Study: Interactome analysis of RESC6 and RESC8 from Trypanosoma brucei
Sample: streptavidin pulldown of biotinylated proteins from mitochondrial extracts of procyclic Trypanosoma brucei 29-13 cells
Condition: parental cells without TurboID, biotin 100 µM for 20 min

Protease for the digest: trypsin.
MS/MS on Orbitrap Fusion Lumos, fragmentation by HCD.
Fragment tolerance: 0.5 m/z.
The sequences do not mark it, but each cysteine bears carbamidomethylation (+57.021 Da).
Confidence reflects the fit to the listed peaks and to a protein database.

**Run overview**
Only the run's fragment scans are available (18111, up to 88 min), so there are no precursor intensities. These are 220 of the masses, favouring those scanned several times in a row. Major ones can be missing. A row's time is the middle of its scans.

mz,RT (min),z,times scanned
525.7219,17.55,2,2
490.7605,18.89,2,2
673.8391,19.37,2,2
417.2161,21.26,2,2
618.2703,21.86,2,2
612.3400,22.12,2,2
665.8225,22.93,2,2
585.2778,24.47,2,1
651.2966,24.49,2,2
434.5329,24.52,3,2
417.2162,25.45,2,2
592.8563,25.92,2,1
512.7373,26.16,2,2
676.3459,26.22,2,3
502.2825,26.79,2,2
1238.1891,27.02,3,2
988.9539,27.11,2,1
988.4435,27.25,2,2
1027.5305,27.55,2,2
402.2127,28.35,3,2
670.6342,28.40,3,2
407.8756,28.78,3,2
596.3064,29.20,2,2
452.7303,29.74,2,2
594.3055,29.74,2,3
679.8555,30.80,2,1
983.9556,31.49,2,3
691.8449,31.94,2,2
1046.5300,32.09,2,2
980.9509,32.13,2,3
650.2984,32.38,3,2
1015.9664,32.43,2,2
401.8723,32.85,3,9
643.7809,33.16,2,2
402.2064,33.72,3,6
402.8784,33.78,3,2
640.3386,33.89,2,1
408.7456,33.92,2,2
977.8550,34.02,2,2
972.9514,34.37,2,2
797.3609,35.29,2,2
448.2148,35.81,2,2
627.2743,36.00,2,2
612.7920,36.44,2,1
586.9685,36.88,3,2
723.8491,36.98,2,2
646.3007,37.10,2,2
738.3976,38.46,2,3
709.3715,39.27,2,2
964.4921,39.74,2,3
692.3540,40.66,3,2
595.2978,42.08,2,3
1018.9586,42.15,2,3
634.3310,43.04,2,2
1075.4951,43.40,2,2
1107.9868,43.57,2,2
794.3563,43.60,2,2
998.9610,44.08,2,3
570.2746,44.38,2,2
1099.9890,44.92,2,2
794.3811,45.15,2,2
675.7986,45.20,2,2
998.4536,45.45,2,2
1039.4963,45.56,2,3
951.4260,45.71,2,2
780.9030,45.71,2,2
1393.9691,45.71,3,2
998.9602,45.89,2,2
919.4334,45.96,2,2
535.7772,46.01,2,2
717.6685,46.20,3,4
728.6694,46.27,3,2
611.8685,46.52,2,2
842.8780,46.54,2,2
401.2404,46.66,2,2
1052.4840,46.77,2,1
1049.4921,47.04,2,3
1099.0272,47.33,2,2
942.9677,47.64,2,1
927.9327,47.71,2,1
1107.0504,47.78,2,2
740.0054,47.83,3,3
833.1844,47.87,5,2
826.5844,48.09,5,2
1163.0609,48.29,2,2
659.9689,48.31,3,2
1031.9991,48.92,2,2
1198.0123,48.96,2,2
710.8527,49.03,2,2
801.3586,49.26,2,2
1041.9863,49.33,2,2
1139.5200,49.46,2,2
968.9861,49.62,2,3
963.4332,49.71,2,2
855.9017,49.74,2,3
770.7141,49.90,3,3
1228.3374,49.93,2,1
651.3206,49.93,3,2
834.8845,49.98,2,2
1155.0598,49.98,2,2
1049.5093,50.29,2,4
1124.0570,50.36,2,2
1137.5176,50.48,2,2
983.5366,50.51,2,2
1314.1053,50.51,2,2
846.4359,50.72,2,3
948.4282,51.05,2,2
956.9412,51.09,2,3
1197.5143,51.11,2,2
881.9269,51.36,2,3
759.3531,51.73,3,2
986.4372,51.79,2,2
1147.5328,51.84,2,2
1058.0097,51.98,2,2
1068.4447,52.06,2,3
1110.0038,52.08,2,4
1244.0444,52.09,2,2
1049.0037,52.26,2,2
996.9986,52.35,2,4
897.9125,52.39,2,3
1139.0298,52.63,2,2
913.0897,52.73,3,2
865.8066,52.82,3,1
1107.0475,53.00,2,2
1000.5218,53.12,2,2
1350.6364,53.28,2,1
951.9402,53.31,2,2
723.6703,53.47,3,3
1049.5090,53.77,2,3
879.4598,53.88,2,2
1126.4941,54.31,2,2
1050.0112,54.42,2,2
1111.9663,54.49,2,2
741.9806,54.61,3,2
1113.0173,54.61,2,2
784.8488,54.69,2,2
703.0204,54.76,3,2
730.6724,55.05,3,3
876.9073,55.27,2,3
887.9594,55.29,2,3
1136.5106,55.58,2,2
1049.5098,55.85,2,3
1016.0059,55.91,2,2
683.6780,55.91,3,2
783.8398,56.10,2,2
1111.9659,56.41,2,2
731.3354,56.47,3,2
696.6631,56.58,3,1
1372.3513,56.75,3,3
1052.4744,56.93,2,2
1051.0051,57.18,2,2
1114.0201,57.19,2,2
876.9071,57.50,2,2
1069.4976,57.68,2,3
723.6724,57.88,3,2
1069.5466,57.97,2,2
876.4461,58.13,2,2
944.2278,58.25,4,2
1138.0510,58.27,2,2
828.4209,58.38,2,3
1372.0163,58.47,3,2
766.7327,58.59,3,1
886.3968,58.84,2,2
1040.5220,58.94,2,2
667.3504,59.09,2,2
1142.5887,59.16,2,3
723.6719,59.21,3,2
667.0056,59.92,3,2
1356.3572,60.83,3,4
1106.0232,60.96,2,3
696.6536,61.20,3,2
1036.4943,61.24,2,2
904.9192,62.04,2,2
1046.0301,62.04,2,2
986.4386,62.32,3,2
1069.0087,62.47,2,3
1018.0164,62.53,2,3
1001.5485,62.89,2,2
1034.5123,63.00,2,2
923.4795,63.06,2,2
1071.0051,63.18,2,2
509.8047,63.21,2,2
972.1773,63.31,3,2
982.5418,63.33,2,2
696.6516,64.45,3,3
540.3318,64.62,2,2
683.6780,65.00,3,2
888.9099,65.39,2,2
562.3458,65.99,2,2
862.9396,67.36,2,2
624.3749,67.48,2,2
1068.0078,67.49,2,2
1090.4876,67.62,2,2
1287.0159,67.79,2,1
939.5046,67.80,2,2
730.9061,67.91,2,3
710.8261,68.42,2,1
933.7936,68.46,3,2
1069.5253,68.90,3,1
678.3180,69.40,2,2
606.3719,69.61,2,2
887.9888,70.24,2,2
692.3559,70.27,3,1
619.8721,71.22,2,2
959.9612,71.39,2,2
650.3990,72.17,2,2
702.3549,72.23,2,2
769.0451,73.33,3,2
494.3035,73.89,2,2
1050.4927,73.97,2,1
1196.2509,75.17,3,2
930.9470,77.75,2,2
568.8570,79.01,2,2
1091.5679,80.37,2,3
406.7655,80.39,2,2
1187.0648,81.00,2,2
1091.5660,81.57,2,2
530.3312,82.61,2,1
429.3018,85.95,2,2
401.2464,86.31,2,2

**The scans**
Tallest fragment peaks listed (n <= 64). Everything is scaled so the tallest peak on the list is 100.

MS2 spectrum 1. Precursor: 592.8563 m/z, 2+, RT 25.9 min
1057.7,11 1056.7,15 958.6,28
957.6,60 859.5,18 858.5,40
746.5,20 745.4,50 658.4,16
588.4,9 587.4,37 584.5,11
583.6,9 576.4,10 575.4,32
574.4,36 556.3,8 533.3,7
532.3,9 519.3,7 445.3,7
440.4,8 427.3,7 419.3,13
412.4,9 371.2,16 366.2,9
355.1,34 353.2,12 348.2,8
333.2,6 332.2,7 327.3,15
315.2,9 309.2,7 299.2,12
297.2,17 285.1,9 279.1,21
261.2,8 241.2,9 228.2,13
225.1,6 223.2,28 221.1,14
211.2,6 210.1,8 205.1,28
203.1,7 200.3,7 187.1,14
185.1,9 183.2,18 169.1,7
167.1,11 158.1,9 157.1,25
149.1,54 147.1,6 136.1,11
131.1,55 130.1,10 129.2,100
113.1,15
Ranking:
- KVVISAPASGGAK (prob. 99%)
Protein: Glyceraldehyde-3-phosphate dehydrogenase, glycosomal (P22512)
Peaks accounted for: y1-H2O 129.2; y1 147.1; b2-H2O 210.1; b2 228.2; b3-H2O 309.2; y4-NH3 315.2; b3 327.3; y4 332.2; a4 412.4; y5 419.3; b9²⁺ 427.3; b4 440.4; y7 587.4; y7 13C 588.4; y8 658.4; y9 745.4; y9 13C 746.5; y10 858.5; y10 13C 859.5; y11 957.6; y11 13C 958.6; y12 1056.7; y12 13C 1057.7

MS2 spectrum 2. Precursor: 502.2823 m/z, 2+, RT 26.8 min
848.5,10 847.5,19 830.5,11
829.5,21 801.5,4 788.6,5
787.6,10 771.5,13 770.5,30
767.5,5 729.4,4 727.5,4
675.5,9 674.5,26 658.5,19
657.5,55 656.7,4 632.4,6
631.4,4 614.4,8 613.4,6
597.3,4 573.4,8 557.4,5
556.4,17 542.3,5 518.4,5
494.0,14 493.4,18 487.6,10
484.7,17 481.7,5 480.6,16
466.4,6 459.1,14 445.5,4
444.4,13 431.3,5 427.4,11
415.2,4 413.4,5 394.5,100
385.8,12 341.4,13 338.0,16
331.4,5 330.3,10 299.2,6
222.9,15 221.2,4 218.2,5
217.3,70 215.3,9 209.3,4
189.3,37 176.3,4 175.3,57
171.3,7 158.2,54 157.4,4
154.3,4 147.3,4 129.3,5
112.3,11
Ranking:
- SEITELRR (prob. 99%)
Protein: Keratin, type I cytoskeletal 10 (KRT10, P13645, Homo sapiens) (or a close relative), a common contaminant
Peaks accounted for: y1-NH3 158.2; y1 175.3; a2 189.3; b2 217.3; b3 330.3; y2 331.4; y5²⁺ 338.0; y6²⁺ 394.5; b4-H2O 413.4; y3-NH3 427.4; b4 431.3; y3 444.4; y3 13C 445.5; y7²⁺ 459.1; prec-H2O²⁺ 493.4; b5-H2O 542.3; y4-NH3 556.4; y4-NH3 13C 557.4; y4 573.4; y5-NH3 657.5; y5-NH3 13C 658.5; y5 674.5; y5 13C 675.5; y6 787.6; y6 13C 788.6; a7 801.5; b7 829.5; b7 13C 830.5

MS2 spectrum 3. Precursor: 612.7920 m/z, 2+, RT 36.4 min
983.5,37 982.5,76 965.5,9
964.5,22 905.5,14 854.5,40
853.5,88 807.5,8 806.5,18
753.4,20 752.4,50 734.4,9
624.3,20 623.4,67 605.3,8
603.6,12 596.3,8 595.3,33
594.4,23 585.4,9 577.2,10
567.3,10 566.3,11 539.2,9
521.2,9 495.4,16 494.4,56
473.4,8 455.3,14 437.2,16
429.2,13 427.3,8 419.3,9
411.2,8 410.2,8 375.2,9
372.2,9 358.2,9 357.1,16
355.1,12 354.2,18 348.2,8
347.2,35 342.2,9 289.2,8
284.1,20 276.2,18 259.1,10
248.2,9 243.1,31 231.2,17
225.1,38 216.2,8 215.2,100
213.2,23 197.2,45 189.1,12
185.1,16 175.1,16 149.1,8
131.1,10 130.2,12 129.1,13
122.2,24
Ranking:
- ELETEEFATR (prob. 99%)
Protein: Paraflagellar rod protein (Tb03.5L5.480, Q580U4)
Peaks accounted for: y1 175.1; a2 215.2; b2-H2O 225.1; b2 243.1; y2 276.2; y3 347.2; b3-H2O 354.2; b3 372.2; y7²⁺ 427.3; b4-H2O 455.3; b4 473.4; y4 494.4; y4 13C 495.4; y5-H2O 605.3; y5 623.4; y5 13C 624.3; y6-H2O 734.4; y6 752.4; y6 13C 753.4; y7 853.5; y7 13C 854.5; y8-H2O 964.5; y8 982.5; y8 13C 983.5

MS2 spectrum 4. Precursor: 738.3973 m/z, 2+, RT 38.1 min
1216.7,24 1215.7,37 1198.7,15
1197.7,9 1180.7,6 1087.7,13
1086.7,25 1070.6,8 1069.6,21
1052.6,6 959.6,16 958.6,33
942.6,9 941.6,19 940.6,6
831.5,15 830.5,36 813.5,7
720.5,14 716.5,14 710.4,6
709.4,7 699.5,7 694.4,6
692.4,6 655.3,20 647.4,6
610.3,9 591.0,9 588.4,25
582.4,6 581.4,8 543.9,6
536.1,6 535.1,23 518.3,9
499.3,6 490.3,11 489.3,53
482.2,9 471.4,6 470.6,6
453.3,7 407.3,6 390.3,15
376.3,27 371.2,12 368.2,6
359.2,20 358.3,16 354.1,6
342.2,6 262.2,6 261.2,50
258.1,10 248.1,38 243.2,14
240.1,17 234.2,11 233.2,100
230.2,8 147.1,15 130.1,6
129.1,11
Ranking:
- FLEQQNQVLQTK (prob. 99%)
Protein: Keratin, type II cytoskeletal 1 (KRT1, P04264, Homo sapiens) (or a close relative), a common contaminant
Peaks accounted for: y1-H2O 129.1; y1 147.1; y2-H2O 230.2; a2 233.2; b2-H2O 243.2; y2 248.1; b2 261.2; y3-H2O 358.3; y3 376.3; b3 390.3; y4 489.3; b4 518.3; y9-H2O²⁺ 535.1; y9²⁺ 543.9; y5 588.4; y6-NH3 699.5; y6 716.5; y7-NH3 813.5; y7 830.5; y7 13C 831.5; y8-H2O 940.6; y8-NH3 941.6; y8-NH3 13C 942.6; y8 958.6; y8 13C 959.6; y9-NH3 1069.6; y9-NH3 13C 1070.6; y9 1086.7; y9 13C 1087.7; y10-H2O 1197.7; y10-NH3 1198.7; y10 1215.7; y10 13C 1216.7

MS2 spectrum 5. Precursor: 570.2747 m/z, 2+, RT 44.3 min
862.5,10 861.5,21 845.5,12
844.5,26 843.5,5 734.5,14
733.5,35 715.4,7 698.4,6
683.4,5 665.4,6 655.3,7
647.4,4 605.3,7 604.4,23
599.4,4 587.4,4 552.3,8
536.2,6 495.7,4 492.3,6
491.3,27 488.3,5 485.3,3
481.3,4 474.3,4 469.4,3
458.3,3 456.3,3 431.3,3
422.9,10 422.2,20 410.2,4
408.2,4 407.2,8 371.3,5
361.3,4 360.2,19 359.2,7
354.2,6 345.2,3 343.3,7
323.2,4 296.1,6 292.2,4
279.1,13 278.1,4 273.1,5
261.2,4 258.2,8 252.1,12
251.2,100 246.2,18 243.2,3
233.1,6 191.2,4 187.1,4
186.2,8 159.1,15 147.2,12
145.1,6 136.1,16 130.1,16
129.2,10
Ranking:
- DYQELMNVK (prob. 99%)
Protein: Keratin, type II cytoskeletal 2 epidermal (KRT2, P35908, Homo sapiens) (or a close relative), a common contaminant
Peaks accounted for: y1-H2O 129.2; y1-NH3 130.1; imm(Y) 136.1; y1 147.2; y2 246.2; a2 251.2; b2-H2O 261.2; b2 279.1; y3-NH3 343.3; y3 360.2; y3 13C 361.3; b3 407.2; y7-H2O²⁺ 422.2; y7²⁺ 431.3; y4-NH3 474.3; y4 491.3; y4 13C 492.3; b4 536.2; y5-NH3 587.4; y5 604.4; y5 13C 605.3; y6-H2O 715.4; y6 733.5; y6 13C 734.5; y7-H2O 843.5; y7-NH3 844.5; y7-NH3 13C 845.5; y7 861.5; y7 13C 862.5

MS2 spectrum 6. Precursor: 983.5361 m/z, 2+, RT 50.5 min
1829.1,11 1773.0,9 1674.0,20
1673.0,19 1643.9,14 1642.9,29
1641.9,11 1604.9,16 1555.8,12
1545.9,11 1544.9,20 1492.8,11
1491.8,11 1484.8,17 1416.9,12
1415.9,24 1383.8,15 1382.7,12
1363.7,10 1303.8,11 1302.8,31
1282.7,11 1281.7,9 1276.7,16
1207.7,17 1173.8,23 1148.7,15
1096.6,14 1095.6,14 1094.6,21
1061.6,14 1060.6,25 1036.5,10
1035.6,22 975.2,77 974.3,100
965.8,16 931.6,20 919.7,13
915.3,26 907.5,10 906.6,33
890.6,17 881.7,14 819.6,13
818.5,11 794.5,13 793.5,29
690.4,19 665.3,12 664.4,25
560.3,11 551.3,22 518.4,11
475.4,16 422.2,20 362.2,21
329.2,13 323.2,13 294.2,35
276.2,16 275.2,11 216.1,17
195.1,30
Ranking:
- HGVQELEIELQSQLSKK (prob. 99%)
Protein: Keratin, type I cytoskeletal 9 (KRT9, P35527, Homo sapiens) (or a close relative), a common contaminant
Peaks accounted for: b2 195.1; y2 275.2; b3-H2O 276.2; b3 294.2; y3 362.2; b4 422.2; y4 475.4; b9²⁺ 518.4; b5 551.3; b6 664.4; b6 13C 665.3; y6 690.4; b7 793.5; b7 13C 794.5; y7 818.5; b8 906.6; b8 13C 907.5; y16²⁺ 915.3; y8 931.6; prec-H2O²⁺ 974.3; b9 1035.6; b9 13C 1036.5; y9 1060.6; y9 13C 1061.6; b10 1148.7; y10 1173.8; b11 1276.7; y11 1302.8; y11 13C 1303.8; b12 1363.7; y12 1415.9; y12 13C 1416.9; b13 1491.8; b13 13C 1492.8; y13 1544.9; y13 13C 1545.9; b14 1604.9; y14 1673.0; y14 13C 1674.0; y16 1829.1

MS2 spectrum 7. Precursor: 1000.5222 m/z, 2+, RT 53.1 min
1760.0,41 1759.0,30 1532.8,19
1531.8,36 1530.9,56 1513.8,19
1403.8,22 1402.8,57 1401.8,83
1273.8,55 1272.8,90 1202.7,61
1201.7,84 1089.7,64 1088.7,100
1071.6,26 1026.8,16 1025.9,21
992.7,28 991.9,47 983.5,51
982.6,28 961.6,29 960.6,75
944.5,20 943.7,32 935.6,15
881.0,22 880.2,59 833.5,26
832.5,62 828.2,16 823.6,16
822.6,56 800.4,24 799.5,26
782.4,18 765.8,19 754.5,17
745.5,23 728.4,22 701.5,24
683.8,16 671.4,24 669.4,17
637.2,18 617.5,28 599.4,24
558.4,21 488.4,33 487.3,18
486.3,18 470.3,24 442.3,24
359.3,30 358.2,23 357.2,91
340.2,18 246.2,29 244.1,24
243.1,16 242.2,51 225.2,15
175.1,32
Ranking:
- LQDLEEALQQSKEELAR (prob. 99%)
Peaks accounted for: y1 175.1; b2-NH3 225.2; b2 242.2; y2 246.2; b3-NH3 340.2; b3 357.2; b3 13C 358.2; y3 359.3; a4 442.3; b4 470.3; y4 488.4; b5 599.4; y5 617.5; y11²⁺ 637.2; y12²⁺ 701.5; b6 728.4; y6 745.5; b7-NH3 782.4; b7 799.5; y14²⁺ 822.6; y7 832.5; y7 13C 833.5; y15²⁺ 880.2; y8 960.6; y8 13C 961.6; prec-H2O²⁺ 991.9; y9-NH3 1071.6; y9 1088.7; y9 13C 1089.7; y10 1201.7; y10 13C 1202.7; y11 1272.8; y11 13C 1273.8; y12 1401.8; y12 13C 1402.8; y13-NH3 1513.8; y13 1530.9; y13 13C 1531.8; y15 1759.0

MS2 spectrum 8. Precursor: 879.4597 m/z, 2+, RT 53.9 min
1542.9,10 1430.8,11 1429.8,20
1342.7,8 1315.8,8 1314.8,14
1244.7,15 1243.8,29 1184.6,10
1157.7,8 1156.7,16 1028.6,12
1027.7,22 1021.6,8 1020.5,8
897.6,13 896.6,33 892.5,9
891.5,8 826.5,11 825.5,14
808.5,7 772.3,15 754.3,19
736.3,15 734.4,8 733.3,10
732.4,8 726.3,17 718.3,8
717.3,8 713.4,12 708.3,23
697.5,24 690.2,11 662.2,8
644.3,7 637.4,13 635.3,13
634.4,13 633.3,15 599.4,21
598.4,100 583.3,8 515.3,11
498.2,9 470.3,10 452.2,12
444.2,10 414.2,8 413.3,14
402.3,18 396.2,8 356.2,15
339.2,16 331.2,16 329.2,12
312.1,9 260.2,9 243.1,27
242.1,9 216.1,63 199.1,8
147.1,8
Ranking:
- SQLDASEMAQVPVAALK (prob. 99%)
Protein: 69 kDa paraflagellar rod protein (PFRA, P22225)
Peaks accounted for: y1 147.1; b2-NH3 199.1; b2 216.1; y2 260.2; b3-NH3 312.1; b3 329.2; y3 331.2; y4 402.3; y8²⁺ 413.3; b4 444.2; b5-NH3 498.2; b5 515.3; y6 598.4; y6 13C 599.4; y7 697.5; b7-H2O 713.4; y8-NH3 808.5; y8 825.5; y9 896.6; y9 13C 897.6; y10 1027.7; y10 13C 1028.6; y11 1156.7; y11 13C 1157.7; y12 1243.8; y12 13C 1244.7; y13 1314.8; y13 13C 1315.8; y14 1429.8; y14 13C 1430.8; y15 1542.9

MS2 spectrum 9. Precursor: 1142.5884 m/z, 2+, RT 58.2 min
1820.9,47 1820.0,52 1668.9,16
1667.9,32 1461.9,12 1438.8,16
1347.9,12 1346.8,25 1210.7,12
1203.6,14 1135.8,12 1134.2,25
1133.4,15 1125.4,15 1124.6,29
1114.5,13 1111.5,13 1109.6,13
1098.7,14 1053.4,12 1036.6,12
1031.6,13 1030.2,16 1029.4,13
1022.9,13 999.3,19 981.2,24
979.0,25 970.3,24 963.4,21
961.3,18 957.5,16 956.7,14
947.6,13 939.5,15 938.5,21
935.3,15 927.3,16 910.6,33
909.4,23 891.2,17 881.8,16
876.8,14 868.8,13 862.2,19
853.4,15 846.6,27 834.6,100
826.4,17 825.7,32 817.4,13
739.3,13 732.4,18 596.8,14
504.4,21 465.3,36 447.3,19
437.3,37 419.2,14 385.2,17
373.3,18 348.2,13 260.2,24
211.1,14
Ranking:
- IITHPNFN[Deamidated]GNTLDNDIMLIK (prob. 95%)
Protein: Trypsin (P00761, Sus scrofa), a common contaminant
Peaks accounted for: y2 260.2; y3 373.3; a4 437.3; b4-H2O 447.3; b4 465.3; y4 504.4; y6 732.4; b15²⁺ 834.6; y7 846.6; y15²⁺ 862.2; b16²⁺ 891.2; y16²⁺ 910.6; b8 938.5; b8 13C 939.5; b17²⁺ 956.7; y17²⁺ 979.0; b10 1109.6; b11 1210.7; y12 1346.8; y12 13C 1347.9; b13 1438.8; y13 1461.9; b15 1667.9; b15 13C 1668.9; y16 1820.0; y16 13C 1820.9

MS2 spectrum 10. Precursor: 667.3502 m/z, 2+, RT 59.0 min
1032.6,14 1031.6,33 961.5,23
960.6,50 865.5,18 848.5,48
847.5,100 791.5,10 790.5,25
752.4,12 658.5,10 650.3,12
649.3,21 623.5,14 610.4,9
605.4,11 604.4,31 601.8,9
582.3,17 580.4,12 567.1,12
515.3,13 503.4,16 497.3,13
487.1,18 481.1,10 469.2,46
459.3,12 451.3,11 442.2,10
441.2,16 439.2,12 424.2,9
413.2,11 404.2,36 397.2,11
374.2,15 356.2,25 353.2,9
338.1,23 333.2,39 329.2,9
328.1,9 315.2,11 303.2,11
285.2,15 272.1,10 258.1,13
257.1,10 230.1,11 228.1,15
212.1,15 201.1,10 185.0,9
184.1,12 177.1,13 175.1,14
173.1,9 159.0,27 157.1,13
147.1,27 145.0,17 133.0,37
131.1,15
Ranking:
- GSGTALGWTVAWK (prob. 99%)
Protein: Streptavidin (P22629, Streptomyces avidinii), a common contaminant
Peaks accounted for: b2 145.0; y1 147.1; imm(W) 159.0; b3-H2O 184.1; b4-H2O 285.2; b4 303.2; y2-H2O 315.2; y2 333.2; b5-H2O 356.2; b5 374.2; y3 404.2; y7²⁺ 424.2; a6 459.3; b6-H2O 469.2; y4 503.4; y10²⁺ 567.1; y5 604.4; y5 13C 605.4; prec-H2O²⁺ 658.5; y6 790.5; y6 13C 791.5; y7 847.5; y7 13C 848.5; y8 960.6; y8 13C 961.5; y9 1031.6; y9 13C 1032.6

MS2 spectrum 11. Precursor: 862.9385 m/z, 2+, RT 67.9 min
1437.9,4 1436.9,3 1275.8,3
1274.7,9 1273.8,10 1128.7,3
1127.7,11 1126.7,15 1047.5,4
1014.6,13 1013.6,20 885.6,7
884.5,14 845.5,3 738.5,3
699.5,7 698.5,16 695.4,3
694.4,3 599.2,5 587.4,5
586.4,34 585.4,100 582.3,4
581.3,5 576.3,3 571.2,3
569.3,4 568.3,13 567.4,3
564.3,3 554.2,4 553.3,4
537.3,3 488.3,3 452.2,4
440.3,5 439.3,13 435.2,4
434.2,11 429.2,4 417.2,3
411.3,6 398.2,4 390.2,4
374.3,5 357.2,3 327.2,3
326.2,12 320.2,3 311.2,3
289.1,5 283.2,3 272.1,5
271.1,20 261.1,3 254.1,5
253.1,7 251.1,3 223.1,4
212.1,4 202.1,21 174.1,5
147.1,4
Ranking:
- NSSYFIEWIPNNIK (prob. 99%)
Protein: Tubulin beta chain (TB927.1.2330, Q4GYY6)
Peaks accounted for: y1 147.1; a2 174.1; b2 202.1; a3 261.1; b3-H2O 271.1; b3 289.1; y3-NH3 357.2; y3 374.3; b4-H2O 434.2; b4 452.2; y4 488.3; y5-H2O 567.4; y5-NH3 568.3; y5-NH3 13C 569.3; a5 571.2; b5-H2O 581.3; y5 585.4; y5 13C 586.4; b5 599.2; b6-H2O 694.4; b6-NH3 695.4; y6 698.5; y6 13C 699.5; y7 884.5; y7 13C 885.6; y8 1013.6; y8 13C 1014.6; y9 1126.7; y9 13C 1127.7; y10 1273.8; y10 13C 1274.7; y11 1436.9

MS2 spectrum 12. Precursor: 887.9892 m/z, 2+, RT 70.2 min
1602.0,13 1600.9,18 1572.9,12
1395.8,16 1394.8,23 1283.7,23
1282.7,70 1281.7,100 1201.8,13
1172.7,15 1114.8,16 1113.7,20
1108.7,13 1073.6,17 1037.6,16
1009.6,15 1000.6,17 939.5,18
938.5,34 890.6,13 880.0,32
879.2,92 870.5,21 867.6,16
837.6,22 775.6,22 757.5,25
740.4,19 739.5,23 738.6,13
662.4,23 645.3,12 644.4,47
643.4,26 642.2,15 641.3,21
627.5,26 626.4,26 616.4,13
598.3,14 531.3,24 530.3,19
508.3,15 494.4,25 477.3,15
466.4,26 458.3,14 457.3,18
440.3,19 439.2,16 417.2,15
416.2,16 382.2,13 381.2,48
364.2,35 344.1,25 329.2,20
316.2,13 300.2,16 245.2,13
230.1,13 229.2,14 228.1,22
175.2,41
Ranking:
- [Gln->pyro-Glu]-QLRIPFVYISANSGAR (prob. 90%)
Protein: Acetyl-CoA carboxylase, putative (Tb08.10K10.720, Q57YR7)
Peaks accounted for: y1 175.2; y2-H2O 228.1; b3-NH3 364.2; b3 381.2; b3 13C 382.2; a4 466.4; b4-NH3 477.3; b4 494.4; y12²⁺ 641.3; y7-H2O 644.4; y7-H2O 13C 645.3; y7 662.4; b6 738.6; y8-H2O 757.5; y8 775.6; b7 837.6; prec-H2O²⁺ 879.2; y9 938.5; y9 13C 939.5; b8 1000.6; y10 1037.6; b9 1113.7; b9 13C 1114.8; y12 1281.7; y12 13C 1282.7; y13 1394.8; y13 13C 1395.8; a15 1572.9; b15 1600.9; b15 13C 1602.0

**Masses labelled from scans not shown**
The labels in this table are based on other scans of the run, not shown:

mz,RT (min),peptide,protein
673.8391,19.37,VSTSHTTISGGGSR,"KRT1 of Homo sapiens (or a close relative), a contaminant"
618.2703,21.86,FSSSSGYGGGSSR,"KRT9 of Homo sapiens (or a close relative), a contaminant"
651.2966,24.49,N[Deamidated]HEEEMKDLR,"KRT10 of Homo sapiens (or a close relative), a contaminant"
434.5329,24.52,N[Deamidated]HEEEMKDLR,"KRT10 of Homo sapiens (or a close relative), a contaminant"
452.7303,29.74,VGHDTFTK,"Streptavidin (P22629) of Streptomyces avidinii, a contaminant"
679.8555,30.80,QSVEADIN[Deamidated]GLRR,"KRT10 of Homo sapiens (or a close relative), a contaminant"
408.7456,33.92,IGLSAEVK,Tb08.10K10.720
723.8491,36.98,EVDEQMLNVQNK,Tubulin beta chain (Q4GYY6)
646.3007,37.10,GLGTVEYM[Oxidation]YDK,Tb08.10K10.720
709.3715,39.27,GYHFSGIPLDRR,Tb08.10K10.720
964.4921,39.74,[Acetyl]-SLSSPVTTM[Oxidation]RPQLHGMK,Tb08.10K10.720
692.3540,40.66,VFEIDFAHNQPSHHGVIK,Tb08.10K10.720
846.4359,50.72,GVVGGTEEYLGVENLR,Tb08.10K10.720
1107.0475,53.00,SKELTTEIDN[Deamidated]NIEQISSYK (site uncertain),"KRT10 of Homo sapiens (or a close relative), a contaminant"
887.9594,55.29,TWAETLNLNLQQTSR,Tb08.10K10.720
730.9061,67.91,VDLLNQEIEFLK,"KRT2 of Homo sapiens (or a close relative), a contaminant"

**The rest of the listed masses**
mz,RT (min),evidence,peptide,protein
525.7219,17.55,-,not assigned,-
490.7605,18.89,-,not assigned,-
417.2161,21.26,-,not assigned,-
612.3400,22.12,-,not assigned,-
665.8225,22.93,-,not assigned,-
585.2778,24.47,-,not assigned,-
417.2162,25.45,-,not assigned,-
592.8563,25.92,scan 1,KVVISAPASGGAK,"Glyceraldehyde-3-phosphate dehydrogenase, glycosomal (P22512)"
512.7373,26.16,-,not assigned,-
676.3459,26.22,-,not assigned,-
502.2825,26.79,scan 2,SEITELRR,"KRT10 of Homo sapiens (or a close relative), a contaminant"
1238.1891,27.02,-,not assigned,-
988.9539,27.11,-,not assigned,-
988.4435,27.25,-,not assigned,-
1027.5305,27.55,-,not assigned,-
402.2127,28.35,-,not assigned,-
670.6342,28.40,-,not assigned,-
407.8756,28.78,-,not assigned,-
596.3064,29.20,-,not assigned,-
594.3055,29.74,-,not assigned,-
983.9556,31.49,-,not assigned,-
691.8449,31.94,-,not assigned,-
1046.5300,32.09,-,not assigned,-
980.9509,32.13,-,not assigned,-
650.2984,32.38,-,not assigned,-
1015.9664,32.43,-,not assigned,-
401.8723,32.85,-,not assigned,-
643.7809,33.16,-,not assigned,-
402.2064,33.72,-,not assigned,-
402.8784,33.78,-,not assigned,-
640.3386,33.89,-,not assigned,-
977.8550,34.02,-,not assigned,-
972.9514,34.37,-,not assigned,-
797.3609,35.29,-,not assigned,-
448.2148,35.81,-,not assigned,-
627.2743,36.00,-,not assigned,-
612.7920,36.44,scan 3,ELETEEFATR,Tb03.5L5.480
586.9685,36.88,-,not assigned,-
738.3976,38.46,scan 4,FLEQQNQVLQTK,"KRT1 of Homo sapiens (or a close relative), a contaminant"
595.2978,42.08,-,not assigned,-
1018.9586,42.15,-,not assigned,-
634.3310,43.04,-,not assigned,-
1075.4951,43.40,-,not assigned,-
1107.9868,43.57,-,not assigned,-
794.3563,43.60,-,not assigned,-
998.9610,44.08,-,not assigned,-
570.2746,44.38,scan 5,DYQELMNVK,"KRT2 of Homo sapiens (or a close relative), a contaminant"
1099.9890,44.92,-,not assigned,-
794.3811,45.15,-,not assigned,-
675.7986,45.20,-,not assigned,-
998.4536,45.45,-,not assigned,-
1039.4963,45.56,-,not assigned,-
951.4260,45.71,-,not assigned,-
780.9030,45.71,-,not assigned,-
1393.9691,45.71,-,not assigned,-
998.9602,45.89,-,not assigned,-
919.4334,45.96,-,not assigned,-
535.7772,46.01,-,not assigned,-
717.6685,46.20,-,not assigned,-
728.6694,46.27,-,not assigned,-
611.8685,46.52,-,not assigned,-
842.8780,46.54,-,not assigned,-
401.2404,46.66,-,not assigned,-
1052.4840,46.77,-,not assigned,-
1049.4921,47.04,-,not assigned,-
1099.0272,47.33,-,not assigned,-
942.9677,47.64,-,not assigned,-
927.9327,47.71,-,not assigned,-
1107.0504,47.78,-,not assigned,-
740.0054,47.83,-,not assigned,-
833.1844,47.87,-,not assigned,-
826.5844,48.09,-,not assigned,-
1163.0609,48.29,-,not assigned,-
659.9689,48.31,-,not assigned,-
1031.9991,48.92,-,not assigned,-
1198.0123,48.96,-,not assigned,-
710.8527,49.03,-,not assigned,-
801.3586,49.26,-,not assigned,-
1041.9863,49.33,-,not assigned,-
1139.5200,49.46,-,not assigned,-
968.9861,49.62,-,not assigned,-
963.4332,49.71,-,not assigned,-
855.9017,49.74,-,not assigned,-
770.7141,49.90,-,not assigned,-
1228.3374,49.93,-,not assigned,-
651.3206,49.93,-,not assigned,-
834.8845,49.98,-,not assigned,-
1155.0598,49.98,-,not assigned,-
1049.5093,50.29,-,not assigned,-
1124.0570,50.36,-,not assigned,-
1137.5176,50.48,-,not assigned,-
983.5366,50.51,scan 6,HGVQELEIELQSQLSKK,"KRT9 of Homo sapiens (or a close relative), a contaminant"
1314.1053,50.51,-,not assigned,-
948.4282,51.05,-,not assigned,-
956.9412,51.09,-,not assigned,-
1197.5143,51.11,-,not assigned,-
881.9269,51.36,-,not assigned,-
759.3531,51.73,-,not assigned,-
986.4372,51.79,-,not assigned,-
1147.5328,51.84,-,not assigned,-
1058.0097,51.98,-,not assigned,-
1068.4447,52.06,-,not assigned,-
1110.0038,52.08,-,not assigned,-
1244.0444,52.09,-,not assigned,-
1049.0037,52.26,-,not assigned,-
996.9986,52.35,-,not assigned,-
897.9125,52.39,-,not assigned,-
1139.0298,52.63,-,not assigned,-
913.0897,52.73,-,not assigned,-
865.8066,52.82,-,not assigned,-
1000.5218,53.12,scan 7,LQDLEEALQQSKEELAR,-
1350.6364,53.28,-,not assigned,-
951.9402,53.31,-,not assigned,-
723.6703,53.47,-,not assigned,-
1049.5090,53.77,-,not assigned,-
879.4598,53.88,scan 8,SQLDASEMAQVPVAALK,PFRA
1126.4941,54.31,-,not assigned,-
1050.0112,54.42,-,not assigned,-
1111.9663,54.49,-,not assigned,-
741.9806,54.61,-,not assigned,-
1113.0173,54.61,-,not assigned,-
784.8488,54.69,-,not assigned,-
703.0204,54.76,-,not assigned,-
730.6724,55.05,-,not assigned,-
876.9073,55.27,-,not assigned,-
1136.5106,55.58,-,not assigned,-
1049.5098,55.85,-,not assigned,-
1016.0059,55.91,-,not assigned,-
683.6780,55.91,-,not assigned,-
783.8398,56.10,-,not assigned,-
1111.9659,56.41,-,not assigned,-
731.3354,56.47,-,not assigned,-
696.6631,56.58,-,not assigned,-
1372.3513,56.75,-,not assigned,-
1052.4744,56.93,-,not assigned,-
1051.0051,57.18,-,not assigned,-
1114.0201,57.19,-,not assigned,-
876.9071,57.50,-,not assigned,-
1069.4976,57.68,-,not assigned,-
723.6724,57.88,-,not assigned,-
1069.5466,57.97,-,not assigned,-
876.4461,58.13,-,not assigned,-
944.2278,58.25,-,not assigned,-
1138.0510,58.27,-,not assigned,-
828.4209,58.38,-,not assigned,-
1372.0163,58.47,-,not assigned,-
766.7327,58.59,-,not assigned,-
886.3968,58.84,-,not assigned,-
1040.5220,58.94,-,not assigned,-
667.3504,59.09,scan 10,GSGTALGWTVAWK,"Streptavidin (P22629) of Streptomyces avidinii, a contaminant"
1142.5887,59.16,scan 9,IITHPNFN[Deamidated]GNTLDNDIMLIK,"Trypsin (P00761) of Sus scrofa, a contaminant"
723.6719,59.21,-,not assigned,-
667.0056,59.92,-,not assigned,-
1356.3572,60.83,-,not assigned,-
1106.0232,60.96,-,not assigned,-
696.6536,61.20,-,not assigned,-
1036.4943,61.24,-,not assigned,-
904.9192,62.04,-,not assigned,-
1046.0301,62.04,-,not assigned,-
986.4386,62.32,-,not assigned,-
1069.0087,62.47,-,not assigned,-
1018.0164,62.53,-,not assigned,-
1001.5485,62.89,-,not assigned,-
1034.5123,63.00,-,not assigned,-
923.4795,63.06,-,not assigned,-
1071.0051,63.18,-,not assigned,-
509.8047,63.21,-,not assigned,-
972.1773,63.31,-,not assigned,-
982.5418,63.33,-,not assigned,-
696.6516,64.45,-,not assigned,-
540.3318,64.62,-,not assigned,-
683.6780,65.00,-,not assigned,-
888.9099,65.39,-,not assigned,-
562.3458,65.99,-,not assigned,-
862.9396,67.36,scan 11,NSSYFIEWIPNNIK,Tubulin beta chain (Q4GYY6)
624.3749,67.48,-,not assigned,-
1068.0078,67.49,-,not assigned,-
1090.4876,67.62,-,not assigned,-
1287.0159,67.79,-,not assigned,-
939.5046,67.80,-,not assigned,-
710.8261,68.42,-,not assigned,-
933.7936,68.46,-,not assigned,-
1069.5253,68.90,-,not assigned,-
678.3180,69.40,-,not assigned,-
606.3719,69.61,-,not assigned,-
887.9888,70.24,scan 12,[Gln->pyro-Glu]-QLRIPFVYISANSGAR,Tb08.10K10.720
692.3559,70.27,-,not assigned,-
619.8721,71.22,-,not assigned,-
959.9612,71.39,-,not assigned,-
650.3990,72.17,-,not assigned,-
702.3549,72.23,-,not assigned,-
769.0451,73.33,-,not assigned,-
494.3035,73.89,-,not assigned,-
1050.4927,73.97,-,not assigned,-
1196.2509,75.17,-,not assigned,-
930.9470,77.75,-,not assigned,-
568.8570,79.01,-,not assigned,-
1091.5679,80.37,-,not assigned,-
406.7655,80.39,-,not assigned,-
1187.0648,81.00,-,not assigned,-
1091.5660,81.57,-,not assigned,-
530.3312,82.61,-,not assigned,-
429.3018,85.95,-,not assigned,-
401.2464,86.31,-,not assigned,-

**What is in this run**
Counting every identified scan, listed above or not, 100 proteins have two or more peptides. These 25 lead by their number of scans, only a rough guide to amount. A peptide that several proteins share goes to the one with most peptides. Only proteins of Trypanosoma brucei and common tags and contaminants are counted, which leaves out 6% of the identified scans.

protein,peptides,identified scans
"Streptavidin (P22629, Streptomyces avidinii), a common contaminant",68,654
"Acetyl-CoA carboxylase, putative (Tb08.10K10.720, Q57YR7)",166,359
"Keratin, type II cytoskeletal 1 (KRT1, P04264, Homo sapiens), a common contaminant",68,199
"Keratin, type I cytoskeletal 10 (KRT10, P13645, Homo sapiens), a common contaminant",66,158
"Keratin, type I cytoskeletal 9 (KRT9, P35527, Homo sapiens), a common contaminant",38,86
"Keratin, type II cytoskeletal 2 epidermal (KRT2, P35908, Homo sapiens), a common contaminant",48,83
"3-methylcrotonyl-CoA carboxylase, putative (Tb08.10K10.840, Q57YQ4)",37,75
"Trypsin (P00761, Sus scrofa), a common contaminant",24,71
"Keratin, type II cytoskeletal 5 (KRT5, P13647, Homo sapiens), a common contaminant",33,47
"Paraflagellar rod protein (Tb03.5L5.480, Q580U4)",42,45
"Keratin, type I cytoskeletal 14 (KRT14, P02533, Homo sapiens), a common contaminant",30,39
"Hornerin (HRNR, Q86YZ3, Homo sapiens), a common contaminant",21,34
"Keratin, type II cytoskeletal 6A (KRT6A, P02538, Homo sapiens), a common contaminant",26,32
"Tubulin alpha chain (TB927.1.2340, Q4GYY5)",19,30
"Filaggrin-2 (FLG2, Q5D862, Homo sapiens), a common contaminant",21,26
"Tubulin beta chain (TB927.1.2330, Q4GYY6)",17,26
"73 kDa paraflagellar rod protein (PFRC, Q26789)",22,25
"Desmoglein-1 (DSG1, Q02413, Homo sapiens), a common contaminant",18,20
"Albumin (ALB, P02769, Bos taurus), a common contaminant",17,19
"Keratin, type I cytoskeletal 16 (KRT16, P08779, Homo sapiens), a common contaminant",16,19
"69 kDa paraflagellar rod protein (PFRA, P22225)",16,17
"Glyceraldehyde-3-phosphate dehydrogenase, glycosomal (P22512)",14,17
"Albumin (ALB, P02768, Homo sapiens), a common contaminant",15,16
"Uncharacterized protein (Tb09.160.1790, Q38FL2)",14,14
"Elongation factor 1-alpha 1 (TEF1, P86934)",12,13